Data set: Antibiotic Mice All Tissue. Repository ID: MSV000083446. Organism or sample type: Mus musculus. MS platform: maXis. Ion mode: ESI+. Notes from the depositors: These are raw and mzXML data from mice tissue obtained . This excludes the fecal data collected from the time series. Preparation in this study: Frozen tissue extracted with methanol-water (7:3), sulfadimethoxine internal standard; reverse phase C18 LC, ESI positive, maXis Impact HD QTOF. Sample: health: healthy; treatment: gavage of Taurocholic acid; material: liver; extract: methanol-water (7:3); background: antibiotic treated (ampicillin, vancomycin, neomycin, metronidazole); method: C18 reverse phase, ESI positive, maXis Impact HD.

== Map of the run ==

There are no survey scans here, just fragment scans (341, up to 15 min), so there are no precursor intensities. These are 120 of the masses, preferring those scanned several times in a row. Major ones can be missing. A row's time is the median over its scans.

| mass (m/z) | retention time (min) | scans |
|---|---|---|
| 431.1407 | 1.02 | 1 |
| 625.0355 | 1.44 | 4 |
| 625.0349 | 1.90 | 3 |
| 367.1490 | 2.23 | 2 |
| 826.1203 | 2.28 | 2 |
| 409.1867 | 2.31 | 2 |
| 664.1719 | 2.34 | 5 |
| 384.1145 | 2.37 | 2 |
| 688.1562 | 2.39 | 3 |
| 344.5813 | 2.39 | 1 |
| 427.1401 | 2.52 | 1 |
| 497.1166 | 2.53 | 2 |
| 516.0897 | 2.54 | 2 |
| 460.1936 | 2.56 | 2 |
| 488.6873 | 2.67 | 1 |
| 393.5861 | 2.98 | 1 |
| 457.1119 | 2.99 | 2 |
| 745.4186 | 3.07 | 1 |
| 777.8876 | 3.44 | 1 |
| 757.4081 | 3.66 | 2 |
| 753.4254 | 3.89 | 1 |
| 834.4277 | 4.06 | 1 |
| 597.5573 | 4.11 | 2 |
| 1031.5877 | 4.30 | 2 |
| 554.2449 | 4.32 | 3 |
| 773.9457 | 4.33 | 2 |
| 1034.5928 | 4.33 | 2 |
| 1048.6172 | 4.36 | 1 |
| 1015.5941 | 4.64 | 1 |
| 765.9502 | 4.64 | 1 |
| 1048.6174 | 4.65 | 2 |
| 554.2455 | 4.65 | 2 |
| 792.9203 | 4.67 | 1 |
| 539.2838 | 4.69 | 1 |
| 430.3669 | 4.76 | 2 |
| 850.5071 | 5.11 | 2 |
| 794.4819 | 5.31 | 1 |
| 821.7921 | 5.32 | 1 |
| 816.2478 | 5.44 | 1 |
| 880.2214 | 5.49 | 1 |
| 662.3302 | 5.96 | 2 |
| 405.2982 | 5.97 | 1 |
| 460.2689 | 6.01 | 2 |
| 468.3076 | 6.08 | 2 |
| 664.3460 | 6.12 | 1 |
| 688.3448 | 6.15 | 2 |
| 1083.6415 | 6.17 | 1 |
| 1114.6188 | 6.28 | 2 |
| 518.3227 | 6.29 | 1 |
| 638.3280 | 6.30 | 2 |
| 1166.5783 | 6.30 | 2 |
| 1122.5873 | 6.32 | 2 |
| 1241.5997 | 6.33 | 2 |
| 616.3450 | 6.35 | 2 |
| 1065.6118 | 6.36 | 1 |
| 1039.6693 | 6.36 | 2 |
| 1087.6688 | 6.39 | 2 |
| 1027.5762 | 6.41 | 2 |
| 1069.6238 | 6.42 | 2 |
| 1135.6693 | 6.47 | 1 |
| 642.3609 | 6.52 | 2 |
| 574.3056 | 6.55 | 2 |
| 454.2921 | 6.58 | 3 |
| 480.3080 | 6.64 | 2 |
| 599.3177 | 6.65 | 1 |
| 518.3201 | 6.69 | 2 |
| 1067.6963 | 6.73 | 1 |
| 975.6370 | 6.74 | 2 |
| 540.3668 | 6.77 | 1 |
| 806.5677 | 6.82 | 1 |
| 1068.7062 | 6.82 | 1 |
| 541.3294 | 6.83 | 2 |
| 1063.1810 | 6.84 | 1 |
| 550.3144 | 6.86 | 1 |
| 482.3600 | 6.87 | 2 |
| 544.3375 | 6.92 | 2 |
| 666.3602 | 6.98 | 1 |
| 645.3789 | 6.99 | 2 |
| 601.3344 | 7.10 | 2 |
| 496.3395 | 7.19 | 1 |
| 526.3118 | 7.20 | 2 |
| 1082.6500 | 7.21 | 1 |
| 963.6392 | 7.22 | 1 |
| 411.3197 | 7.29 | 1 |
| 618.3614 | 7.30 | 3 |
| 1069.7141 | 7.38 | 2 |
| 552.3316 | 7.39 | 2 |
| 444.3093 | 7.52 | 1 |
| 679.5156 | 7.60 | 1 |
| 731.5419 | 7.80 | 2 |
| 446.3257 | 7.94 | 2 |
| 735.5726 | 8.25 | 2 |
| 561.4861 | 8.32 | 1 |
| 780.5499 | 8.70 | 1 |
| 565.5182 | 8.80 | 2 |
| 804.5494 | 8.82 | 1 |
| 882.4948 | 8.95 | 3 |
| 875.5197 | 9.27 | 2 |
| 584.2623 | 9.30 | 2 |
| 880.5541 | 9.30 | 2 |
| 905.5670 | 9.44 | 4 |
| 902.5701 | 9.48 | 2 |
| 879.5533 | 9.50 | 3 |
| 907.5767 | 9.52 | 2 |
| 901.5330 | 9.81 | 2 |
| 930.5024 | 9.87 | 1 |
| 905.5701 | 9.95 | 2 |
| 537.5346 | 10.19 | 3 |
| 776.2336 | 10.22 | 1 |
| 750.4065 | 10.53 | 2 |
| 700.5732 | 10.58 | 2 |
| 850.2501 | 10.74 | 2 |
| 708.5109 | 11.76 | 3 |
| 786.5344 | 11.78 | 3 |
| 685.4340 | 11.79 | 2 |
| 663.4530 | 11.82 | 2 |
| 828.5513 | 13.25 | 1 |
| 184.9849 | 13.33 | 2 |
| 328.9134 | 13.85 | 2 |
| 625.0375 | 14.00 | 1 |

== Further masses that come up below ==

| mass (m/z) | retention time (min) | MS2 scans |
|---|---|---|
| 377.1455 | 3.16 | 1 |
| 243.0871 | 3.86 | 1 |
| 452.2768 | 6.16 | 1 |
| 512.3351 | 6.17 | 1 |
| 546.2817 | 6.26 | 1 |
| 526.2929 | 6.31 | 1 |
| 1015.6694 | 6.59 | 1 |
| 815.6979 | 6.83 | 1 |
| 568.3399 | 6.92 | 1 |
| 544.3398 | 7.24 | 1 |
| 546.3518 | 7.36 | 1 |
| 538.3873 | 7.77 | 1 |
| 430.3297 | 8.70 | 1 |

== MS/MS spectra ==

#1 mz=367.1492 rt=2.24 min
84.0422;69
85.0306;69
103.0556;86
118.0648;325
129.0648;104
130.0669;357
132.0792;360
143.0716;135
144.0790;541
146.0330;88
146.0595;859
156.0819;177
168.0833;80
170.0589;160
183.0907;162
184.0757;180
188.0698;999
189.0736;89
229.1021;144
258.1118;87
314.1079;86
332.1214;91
[M+H]+ of C17H22N2O7; probably 1-beta-D-Glucopyranosyl-L-tryptophan, NC(Cc1cn(C2OC(CO)C(O)C(O)C2O)c2ccccc12)C(=O)O or a near isomer. Likely class: Nucleoside and nucleotide analogues.
Structure candidates for C17H22N2O7 [M+H]+, most likely first:
- 1-beta-D-Glucopyranosyl-L-tryptophan, NC(Cc1cn(C2OC(CO)C(O)C(O)C2O)c2ccccc12)C(=O)O, p=33%
- Tryptophan 2-C-mannoside, NC(Cc1c(C2OC(CO)C(O)C(O)C2O)[nH]c2ccccc12)C(=O)O, p=25%
- NC(Cc1c[nH]c2ccccc12)C(=O)OC1C(O)OC(CO)C(O)C1O, p=5%
- O=C(O)C(Cc1c[nH]c2ccccc12)NC1OC(CO)C(O)C(O)C1O, p=3%
- something else, p=34%
Fragment ions:
- m/z 118.0648 C8H8N+
- m/z 129.0648 C5H9N2O2+
- m/z 143.0716 C10H9N+•
- m/z 146.0595 C9H8NO+
- m/z 170.0589 C11H8NO+
- m/z 183.0907 C12H11N2+
- m/z 188.0698 C11H10NO2+
- m/z 229.1021 C6H17N2O7+
- m/z 258.1118 C15H16NO3+

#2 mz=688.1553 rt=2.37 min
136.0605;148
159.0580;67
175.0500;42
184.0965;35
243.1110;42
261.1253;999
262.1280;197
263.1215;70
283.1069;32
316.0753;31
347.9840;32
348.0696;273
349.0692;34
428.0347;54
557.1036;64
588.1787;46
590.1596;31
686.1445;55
3'-Dephosphocoenzyme A, CC(C)(COP(=O)(O)OP(=O)(O)OCC1OC(n2cnc3c(N)ncnc32)C(O)C1O)C(O)C(=O)NCCC(=O)NCCS; C21H35N7O13P2S, [M+H]+. No standard was run.
Structure candidates for C21H35N7O13P2S [M+H]+, most likely first:
- 3'-Dephosphocoenzyme A, CC(C)(COP(=O)(O)OP(=O)(O)OCC1OC(n2cnc3c(N)ncnc32)C(O)C1O)C(O)C(=O)NCCC(=O)NCCS, p=99%
- something else, p=1%
Fragment ions:
- m/z 159.0580 C6H11N2OS+

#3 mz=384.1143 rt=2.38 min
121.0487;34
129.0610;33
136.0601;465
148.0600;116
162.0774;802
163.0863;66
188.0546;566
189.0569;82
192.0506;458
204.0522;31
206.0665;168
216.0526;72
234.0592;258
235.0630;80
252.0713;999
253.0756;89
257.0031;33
Neutral formula C14H17N5O8 ([M+H]+); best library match S-N6-succinyladenosine, SMILES O=C(O)CC(Nc1ncnc2c1ncn2C1OC(CO)C(O)C1O)C(=O)O.
Fragment ions:
- m/z 121.0487 C4H9O4+
- m/z 136.0601 C4H10NO4+
- m/z 148.0600 C5H10NO4+
- m/z 162.0774 C7H8N5+
- m/z 188.0546 C7H10NO5+
- m/z 206.0665 C8H8N5O2+
- m/z 234.0592 C8H12NO7+

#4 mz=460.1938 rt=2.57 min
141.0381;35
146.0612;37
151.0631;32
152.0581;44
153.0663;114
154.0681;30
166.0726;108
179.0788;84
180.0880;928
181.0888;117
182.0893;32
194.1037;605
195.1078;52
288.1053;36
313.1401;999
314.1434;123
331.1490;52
5-methyltetrahydrofolic acid, CN1c2c(nc(N)[nH]c2=O)NCC1CNc1ccc(C(=O)NC(CCC(=O)O)C(=O)O)cc1; C20H25N7O6, [M+H]+. No standard was run. Likely class: Pteridines and derivatives.
Structure candidates for C20H25N7O6 [M+H]+, most likely first:
- 5-methyltetrahydrofolic acid, CN1c2c(nc(N)[nH]c2=O)NCC1CNc1ccc(C(=O)NC(CCC(=O)O)C(=O)O)cc1, p=93%
- something else, p=7%
Fragment ions:
- m/z 153.0663 C7H9N2O2+
- m/z 166.0726 C6H8N5O+
- m/z 180.0880 C7H10N5O+ from *C1CNc2nc(N)[nH]c(=O)c2N1C
- m/z 194.1037 C8H12N5O+ from *CC1CNc2nc(N)[nH]c(=O)c2N1C
- m/z 313.1401 C15H17N6O2+ from *C(=O)c1ccc(NCC2CNc3nc(N)[nH]c(=O)c3N2C)cc1
- m/z 331.1490 C15H19N6O3+

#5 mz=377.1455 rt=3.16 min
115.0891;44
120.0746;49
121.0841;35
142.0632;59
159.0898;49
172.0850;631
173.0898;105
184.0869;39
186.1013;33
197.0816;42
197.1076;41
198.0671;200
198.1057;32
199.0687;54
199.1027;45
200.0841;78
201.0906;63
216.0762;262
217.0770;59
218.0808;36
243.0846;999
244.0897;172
Riboflavin, Cc1cc2nc3c(=O)[nH]c(=O)nc-3n(CC(O)C(O)C(O)CO)c2cc1C; C17H20N4O6, [M+H]+. No standard was run. Likely class: Pteridines and derivatives.
Structure candidates for C17H20N4O6 [M+H]+, most likely first:
- Riboflavin, Cc1cc2nc3c(=O)[nH]c(=O)nc-3n(CC(O)C(O)C(O)CO)c2cc1C, p=90%
- something else, p=10%
Fragment ions:
- m/z 197.0816 C11H9N4+
- m/z 197.1076 C13H13N2+
- m/z 198.0671 C13H10O2+•
- m/z 201.0906 C13H13O2+
- m/z 216.0762 C11H10N3O2+
- m/z 243.0846 C11H15O6+

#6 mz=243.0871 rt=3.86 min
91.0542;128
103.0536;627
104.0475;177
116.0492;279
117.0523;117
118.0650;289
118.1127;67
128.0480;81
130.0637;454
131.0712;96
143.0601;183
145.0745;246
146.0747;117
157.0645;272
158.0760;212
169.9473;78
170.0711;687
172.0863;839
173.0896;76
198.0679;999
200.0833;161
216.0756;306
[M+H]+ of C12H10N4O2, probably lumichrome, Cc1cc2nc3[nH]c(=O)[nH]c(=O)c3nc2cc1C. Likely class: Pteridines and derivatives.
Structure candidates for C12H10N4O2 [M+H]+, most likely first:
- lumichrome, Cc1cc2nc3[nH]c(=O)[nH]c(=O)c3nc2cc1C, p=89%
- something else, p=11%
Fragment ions:
- m/z 91.0542 C7H7+
- m/z 103.0536 C8H7+
- m/z 116.0492 C8H6N+
- m/z 118.0650 C8H8N+
- m/z 143.0601 C9H7N2+
- m/z 170.0711 C10H8N3+
- m/z 172.0863 C10H10N3+
- m/z 216.0756 C11H10N3O2+

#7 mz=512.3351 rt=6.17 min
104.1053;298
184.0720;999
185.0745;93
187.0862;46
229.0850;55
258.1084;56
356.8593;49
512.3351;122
Tentatively the lipid LPC 16:0;O (C24H50NO8P, [M+H]+).
Fragment ions:
- m/z 229.0850 C14H13O3+
- m/z 258.1084 C8H21NO6P+
- m/z 512.3351 C24H51NO8P+ precursor

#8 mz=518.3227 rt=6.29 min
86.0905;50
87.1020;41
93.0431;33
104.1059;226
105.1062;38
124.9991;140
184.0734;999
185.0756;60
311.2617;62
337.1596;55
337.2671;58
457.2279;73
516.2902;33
lysophosphatidylcholine; LPC 18:3; C26H48NO7P; [M+H]+.
Fragment ions:
- m/z 104.1059 C5H14NO+
- m/z 124.9991 C2H6O4P+

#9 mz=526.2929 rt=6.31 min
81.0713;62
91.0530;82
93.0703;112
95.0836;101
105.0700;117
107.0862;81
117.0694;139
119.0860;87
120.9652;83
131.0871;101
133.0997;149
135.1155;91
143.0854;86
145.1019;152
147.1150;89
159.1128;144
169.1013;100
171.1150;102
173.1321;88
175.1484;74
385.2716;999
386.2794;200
LPE 22:6, C27H44NO7P, [M+H]+; lysophosphatidylethanolamine by its class-specific fragments.
Fragment ions:
- m/z 91.0530 C7H7+
- m/z 93.0703 C7H9+
- m/z 105.0700 C8H9+
- m/z 107.0862 C8H11+
- m/z 117.0694 C9H9+
- m/z 119.0860 C9H11+
- m/z 135.1155 C10H15+
- m/z 143.0854 C11H11+
- m/z 169.1013 C13H13+
- m/z 173.1321 C13H17+
- m/z 175.1484 C13H19+
- m/z 385.2716 C25H37O3+
- m/z 386.2794 C21H41NO3P+

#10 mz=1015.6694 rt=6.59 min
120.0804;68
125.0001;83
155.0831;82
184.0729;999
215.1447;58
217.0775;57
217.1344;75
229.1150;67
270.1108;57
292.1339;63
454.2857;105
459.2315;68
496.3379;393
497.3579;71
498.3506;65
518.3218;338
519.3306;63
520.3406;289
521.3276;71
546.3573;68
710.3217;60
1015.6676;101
Tentatively the lipid LPC 17:1 (C25H50NO7P, [2M+H]+). Another ion of the same compound would help confirm this.
Fragment ions:
- m/z 120.0804 C8H10N+
- m/z 125.0001 C2H6O4P+
- m/z 155.0831 C5H16O3P+
- m/z 270.1108 C16H16NO3+
- m/z 496.3379 C24H51NO7P+
- m/z 518.3218 C26H49NO7P+
- m/z 1015.6676 C50H101N2O14P2+ precursor

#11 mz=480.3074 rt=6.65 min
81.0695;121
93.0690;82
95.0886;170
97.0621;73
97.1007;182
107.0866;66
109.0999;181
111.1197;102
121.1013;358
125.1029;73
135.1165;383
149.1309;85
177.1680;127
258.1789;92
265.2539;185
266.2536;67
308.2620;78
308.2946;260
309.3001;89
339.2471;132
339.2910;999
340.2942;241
Fragments are those of a lysophosphatidylethanolamine. Mass fits LPE 18:1, C23H46NO7P, as [M+H]+.
Fragment ions:
- m/z 81.0695 C6H9+
- m/z 93.0690 C7H9+
- m/z 97.1007 C7H13+
- m/z 109.0999 C8H13+
- m/z 121.1013 C9H13+
- m/z 135.1165 C10H15+
- m/z 308.2946 C20H38NO+

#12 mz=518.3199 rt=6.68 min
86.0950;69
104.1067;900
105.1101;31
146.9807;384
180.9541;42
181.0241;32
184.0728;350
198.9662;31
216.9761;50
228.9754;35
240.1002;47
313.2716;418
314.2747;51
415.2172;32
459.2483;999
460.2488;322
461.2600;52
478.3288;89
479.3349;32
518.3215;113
Tentative: LPC 16:0 (C24H50NO7P, [M+Na]+). The spectrum gives chain length, not branching or attachment site.
Fragment ions:
- m/z 104.1067 C5H14NO+
- m/z 146.9807 C2H5NaO4P+
- m/z 313.2716 C19H37O3+
- m/z 459.2483 C21H41NaO7P+
- m/z 518.3215 C24H50NNaO7P+ precursor

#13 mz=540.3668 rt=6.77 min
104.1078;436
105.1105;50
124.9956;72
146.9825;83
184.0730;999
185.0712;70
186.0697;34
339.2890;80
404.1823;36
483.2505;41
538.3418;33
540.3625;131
Tentatively the lipid LPC 18:0;O (C26H54NO8P, [M+H]+). This scan alone may not settle the call.
Fragment ions:
- m/z 339.2890 C21H39O3+
- m/z 540.3625 C26H55NO8P+ precursor

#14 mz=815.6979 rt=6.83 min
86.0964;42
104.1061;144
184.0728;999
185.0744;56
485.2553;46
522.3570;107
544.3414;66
Level 3: SM 42:1;O2 | C47H95N2O6P | [M+H]+.
Fragment ions:
- m/z 86.0964 C5H12N+
- m/z 104.1061 C5H14NO+

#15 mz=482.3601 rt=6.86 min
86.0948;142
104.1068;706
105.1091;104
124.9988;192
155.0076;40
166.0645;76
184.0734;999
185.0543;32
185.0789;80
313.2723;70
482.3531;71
Lipid LPC O-16:0 (C24H52NO6P, [M+H]+), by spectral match. Branching and the place of the chain on the backbone are not determined.
Fragment ions:
- m/z 104.1068 C5H14NO+
- m/z 124.9988 C2H6O4P+

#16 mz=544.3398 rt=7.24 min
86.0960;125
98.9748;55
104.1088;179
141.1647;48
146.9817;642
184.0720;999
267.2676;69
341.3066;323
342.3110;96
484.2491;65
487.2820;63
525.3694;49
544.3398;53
Tentatively the lipid LPC 20:4 (C28H50NO7P, [M+H]+).
Fragment ions:
- m/z 86.0960 C5H12N+
- m/z 267.2676 C18H35O+
- m/z 341.3066 C24H39N+•
- m/z 487.2820 C25H44O7P+
- m/z 544.3398 C28H51NO7P+ precursor

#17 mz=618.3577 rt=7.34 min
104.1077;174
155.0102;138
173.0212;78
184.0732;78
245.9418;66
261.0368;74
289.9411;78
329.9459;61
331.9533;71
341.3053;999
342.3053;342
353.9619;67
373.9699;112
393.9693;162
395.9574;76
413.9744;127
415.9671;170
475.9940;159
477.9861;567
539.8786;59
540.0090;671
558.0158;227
Likely the lipid LPI 18:0 (C27H53O12P, [M+NH4]+). Some main peaks are unassigned, so the spectrum may be mixed.

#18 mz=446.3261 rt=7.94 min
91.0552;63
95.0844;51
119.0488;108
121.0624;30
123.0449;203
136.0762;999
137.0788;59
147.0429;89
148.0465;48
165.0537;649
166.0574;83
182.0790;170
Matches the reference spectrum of FA 18:1 amide of tyrosine: C27H43NO4, ion [M+H]+.
Fragment ions:
- m/z 95.0844 C7H11+
- m/z 119.0488 C8H7O+
- m/z 136.0762 C8H10NO+
- m/z 147.0429 C9H7O2+
- m/z 165.0537 C9H9O3+

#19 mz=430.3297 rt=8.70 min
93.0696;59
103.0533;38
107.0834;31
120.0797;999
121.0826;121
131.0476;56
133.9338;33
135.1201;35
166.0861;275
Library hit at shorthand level: FA 18:1 amide of phenylalanine | C27H43NO3 | [M+H]+.
Fragment ions:
- m/z 93.0696 C7H9+
- m/z 103.0533 C8H7+
- m/z 120.0797 C8H10N+
- m/z 166.0861 C9H12NO2+

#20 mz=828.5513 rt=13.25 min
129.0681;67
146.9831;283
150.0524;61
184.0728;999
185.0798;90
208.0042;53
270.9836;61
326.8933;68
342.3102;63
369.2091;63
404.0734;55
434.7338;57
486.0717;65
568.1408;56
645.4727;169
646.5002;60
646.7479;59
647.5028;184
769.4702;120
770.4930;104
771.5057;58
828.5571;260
[M+H]+ of PC 40:9, C48H78NO8P.
Fragment ions:
- m/z 146.9831 C4H4O4P+
- m/z 185.0798 C9H13O4+
- m/z 647.5028 C43H67O4+
- m/z 828.5571 C48H79NO8P+ precursor

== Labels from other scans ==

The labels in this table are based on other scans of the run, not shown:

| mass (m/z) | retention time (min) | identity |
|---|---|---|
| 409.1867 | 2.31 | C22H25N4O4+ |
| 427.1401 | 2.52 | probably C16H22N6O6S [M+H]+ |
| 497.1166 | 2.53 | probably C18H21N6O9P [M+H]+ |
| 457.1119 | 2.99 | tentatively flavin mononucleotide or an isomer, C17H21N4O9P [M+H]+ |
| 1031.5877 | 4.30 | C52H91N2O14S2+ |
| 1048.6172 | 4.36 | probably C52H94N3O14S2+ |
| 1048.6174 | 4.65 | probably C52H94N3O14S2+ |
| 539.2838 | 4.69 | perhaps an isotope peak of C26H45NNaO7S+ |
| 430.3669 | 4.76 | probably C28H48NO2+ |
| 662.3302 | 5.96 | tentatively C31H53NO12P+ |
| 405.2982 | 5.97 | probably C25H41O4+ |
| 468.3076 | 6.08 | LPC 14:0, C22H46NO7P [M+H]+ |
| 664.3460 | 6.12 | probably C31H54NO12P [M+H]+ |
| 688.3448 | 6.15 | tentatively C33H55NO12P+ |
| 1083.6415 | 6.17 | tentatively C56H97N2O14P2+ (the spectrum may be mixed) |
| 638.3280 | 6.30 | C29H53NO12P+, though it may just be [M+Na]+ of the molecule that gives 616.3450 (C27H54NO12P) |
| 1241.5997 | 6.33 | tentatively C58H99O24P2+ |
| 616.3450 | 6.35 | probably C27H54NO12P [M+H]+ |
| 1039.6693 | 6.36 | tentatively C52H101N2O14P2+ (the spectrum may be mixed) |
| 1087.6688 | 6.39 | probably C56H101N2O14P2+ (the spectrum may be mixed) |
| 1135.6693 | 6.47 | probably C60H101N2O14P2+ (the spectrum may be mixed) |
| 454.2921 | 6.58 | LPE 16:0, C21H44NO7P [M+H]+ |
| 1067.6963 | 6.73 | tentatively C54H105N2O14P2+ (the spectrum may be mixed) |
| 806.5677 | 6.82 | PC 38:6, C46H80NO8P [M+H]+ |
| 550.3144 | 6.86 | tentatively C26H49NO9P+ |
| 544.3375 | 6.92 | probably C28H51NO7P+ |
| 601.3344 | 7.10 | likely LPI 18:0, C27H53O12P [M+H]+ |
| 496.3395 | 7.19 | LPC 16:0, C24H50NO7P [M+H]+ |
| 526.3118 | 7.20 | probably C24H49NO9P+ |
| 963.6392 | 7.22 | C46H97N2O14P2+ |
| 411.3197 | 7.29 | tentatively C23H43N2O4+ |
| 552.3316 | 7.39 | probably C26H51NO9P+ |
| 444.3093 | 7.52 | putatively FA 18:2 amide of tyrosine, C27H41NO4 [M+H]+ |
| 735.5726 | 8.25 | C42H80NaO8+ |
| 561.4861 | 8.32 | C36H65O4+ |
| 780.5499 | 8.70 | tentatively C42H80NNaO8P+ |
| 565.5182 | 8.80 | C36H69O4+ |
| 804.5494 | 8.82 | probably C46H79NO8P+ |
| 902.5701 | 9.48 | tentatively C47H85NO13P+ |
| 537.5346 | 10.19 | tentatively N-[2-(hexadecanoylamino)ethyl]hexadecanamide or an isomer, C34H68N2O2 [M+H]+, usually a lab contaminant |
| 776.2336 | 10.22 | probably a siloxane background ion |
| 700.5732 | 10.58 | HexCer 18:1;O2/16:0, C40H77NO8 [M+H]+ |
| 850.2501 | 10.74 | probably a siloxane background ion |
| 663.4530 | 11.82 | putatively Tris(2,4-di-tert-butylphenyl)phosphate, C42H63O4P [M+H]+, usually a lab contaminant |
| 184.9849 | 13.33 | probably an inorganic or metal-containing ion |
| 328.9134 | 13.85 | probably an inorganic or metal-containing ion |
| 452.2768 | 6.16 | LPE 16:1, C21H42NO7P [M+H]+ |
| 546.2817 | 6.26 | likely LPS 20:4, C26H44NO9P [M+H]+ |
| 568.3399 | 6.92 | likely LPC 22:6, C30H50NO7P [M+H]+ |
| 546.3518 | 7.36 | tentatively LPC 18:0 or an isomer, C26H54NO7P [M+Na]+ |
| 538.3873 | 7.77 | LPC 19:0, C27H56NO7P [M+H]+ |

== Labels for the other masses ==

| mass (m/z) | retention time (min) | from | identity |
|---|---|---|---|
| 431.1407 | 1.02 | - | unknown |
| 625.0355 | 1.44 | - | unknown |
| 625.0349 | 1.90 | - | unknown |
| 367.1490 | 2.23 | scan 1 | likely 1-beta-D-Glucopyranosyl-L-tryptophan or an isomer, C17H22N2O7 [M+H]+ |
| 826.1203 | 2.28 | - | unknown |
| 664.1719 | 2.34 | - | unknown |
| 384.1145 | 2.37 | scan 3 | putatively S-N6-succinyladenosine, C14H17N5O8 [M+H]+ |
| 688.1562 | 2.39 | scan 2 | 3'-Dephosphocoenzyme A, C21H35N7O13P2S [M+H]+ |
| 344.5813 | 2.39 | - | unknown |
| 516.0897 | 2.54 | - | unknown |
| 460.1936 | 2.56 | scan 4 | 5-methyltetrahydrofolic acid, C20H25N7O6 [M+H]+ |
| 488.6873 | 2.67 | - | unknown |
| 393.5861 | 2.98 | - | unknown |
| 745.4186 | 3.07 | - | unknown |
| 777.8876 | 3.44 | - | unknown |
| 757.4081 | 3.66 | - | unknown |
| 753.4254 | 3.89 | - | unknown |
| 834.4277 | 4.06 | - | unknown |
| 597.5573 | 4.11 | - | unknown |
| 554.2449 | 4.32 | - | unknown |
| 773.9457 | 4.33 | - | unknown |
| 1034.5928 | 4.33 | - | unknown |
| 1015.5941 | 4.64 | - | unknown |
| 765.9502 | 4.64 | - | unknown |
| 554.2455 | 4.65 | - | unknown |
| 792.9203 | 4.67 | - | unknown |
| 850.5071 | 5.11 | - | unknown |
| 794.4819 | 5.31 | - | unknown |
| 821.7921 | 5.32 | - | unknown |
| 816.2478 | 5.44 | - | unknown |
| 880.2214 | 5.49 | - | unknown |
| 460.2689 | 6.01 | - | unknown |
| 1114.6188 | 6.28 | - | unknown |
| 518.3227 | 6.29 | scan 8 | LPC 18:3, C26H48NO7P [M+H]+ |
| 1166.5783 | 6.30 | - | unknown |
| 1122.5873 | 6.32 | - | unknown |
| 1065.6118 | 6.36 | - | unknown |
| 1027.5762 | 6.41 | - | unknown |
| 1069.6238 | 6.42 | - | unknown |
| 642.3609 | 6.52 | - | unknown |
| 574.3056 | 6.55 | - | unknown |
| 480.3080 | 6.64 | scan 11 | LPE 18:1, C23H46NO7P [M+H]+ |
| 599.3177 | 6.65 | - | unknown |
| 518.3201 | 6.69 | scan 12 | tentatively LPC 16:0 or an isomer, C24H50NO7P [M+Na]+ |
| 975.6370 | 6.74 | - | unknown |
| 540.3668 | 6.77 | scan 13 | tentatively LPC 18:0;O, C26H54NO8P [M+H]+ |
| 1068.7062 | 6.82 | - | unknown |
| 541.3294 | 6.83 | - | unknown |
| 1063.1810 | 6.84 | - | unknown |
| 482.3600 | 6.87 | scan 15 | putatively LPC O-16:0, C24H52NO6P [M+H]+ |
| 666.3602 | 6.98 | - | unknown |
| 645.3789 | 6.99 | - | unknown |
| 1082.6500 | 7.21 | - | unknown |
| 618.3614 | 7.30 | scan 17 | likely LPI 18:0, C27H53O12P [M+NH4]+ (the spectrum may be mixed) |
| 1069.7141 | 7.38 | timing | probably [2M+Na]+ of the molecule that gives 546.3518 (tentatively LPC 18:0 or an isomer) |
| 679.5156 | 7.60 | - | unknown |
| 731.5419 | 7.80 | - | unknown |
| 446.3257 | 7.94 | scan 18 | putatively FA 18:1 amide of tyrosine, C27H43NO4 [M+H]+ |
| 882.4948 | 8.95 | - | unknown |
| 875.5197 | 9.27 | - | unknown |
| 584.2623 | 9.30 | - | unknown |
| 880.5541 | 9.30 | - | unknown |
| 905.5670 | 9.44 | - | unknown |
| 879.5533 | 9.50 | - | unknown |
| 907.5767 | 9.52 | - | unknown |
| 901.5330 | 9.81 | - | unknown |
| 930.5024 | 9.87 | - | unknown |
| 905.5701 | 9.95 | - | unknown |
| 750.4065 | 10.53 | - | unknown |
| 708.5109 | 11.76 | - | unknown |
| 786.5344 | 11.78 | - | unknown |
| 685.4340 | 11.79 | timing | probably [M+Na]+ of the molecule that gives 663.4530 (putatively Tris(2,4-di-tert-butylphenyl)phosphate), usually a lab contaminant |
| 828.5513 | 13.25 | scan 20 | PC 40:9, C48H78NO8P [M+H]+ |
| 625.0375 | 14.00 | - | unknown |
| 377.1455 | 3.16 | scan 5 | Riboflavin, C17H20N4O6 [M+H]+ |
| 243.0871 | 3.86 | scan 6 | likely lumichrome, C12H10N4O2 [M+H]+ |
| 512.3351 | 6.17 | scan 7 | tentatively LPC 16:0;O, C24H50NO8P [M+H]+ |
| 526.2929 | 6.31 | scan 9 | LPE 22:6, C27H44NO7P [M+H]+ |
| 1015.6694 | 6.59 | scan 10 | tentatively LPC 17:1, C25H50NO7P [2M+H]+ |
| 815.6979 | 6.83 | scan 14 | SM 42:1;O2, C47H95N2O6P [M+H]+ |
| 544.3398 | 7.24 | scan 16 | tentatively LPC 20:4, C28H50NO7P [M+H]+ |
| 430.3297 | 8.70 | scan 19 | putatively FA 18:1 amide of phenylalanine, C27H43NO3 [M+H]+ |

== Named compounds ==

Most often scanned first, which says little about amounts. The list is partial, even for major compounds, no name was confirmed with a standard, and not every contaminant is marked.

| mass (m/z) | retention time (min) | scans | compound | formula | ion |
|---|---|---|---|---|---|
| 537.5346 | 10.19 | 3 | tentatively N-[2-(hexadecanoylamino)ethyl]hexadecanamide or an isomer, usually a lab contaminant | C34H68N2O2 | [M+H]+ |
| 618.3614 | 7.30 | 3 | likely LPI 18:0 (the spectrum may be mixed) | C27H53O12P | [M+NH4]+ |
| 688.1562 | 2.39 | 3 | 3'-Dephosphocoenzyme A | C21H35N7O13P2S | [M+H]+ |
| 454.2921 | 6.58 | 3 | LPE 16:0 | C21H44NO7P | [M+H]+ |
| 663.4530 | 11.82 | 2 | putatively Tris(2,4-di-tert-butylphenyl)phosphate, usually a lab contaminant | C42H63O4P | [M+H]+ |
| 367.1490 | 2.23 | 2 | likely 1-beta-D-Glucopyranosyl-L-tryptophan or an isomer | C17H22N2O7 | [M+H]+ |
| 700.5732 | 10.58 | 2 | HexCer 18:1;O2/16:0 | C40H77NO8 | [M+H]+ |
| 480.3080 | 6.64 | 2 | LPE 18:1 | C23H46NO7P | [M+H]+ |
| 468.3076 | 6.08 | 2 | LPC 14:0 | C22H46NO7P | [M+H]+ |
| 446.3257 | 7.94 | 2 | putatively FA 18:1 amide of tyrosine | C27H43NO4 | [M+H]+ |
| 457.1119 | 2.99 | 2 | tentatively flavin mononucleotide or an isomer | C17H21N4O9P | [M+H]+ |
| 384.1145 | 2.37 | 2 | putatively S-N6-succinyladenosine | C14H17N5O8 | [M+H]+ |
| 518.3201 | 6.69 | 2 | tentatively LPC 16:0 or an isomer | C24H50NO7P | [M+Na]+ |
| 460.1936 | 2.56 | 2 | 5-methyltetrahydrofolic acid | C20H25N7O6 | [M+H]+ |
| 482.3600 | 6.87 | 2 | putatively LPC O-16:0 | C24H52NO6P | [M+H]+ |
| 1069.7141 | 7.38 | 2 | tentatively LPC 18:0 or an isomer | C26H54NO7P | probably [2M+Na]+ |
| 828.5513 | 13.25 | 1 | PC 40:9 | C48H78NO8P | [M+H]+ |
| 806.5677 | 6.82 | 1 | PC 38:6 | C46H80NO8P | [M+H]+ |
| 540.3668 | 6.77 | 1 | tentatively LPC 18:0;O | C26H54NO8P | [M+H]+ |
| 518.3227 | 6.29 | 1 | LPC 18:3 | C26H48NO7P | [M+H]+ |
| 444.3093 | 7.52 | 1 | putatively FA 18:2 amide of tyrosine | C27H41NO4 | [M+H]+ |
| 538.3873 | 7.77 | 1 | LPC 19:0 | C27H56NO7P | [M+H]+ |
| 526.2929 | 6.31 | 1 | LPE 22:6 | C27H44NO7P | [M+H]+ |
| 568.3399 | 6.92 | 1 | likely LPC 22:6 | C30H50NO7P | [M+H]+ |
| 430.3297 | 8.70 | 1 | putatively FA 18:1 amide of phenylalanine | C27H43NO3 | [M+H]+ |
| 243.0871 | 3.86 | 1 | likely lumichrome | C12H10N4O2 | [M+H]+ |
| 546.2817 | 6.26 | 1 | likely LPS 20:4 | C26H44NO9P | [M+H]+ |
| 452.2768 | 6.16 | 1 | LPE 16:1 | C21H42NO7P | [M+H]+ |
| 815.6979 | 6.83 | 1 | SM 42:1;O2 | C47H95N2O6P | [M+H]+ |
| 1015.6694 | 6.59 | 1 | tentatively LPC 17:1 | C25H50NO7P | [2M+H]+ |
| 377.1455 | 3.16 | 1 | Riboflavin | C17H20N4O6 | [M+H]+ |
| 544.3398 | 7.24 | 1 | tentatively LPC 20:4 | C28H50NO7P | [M+H]+ |
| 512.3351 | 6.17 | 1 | tentatively LPC 16:0;O | C24H50NO8P | [M+H]+ |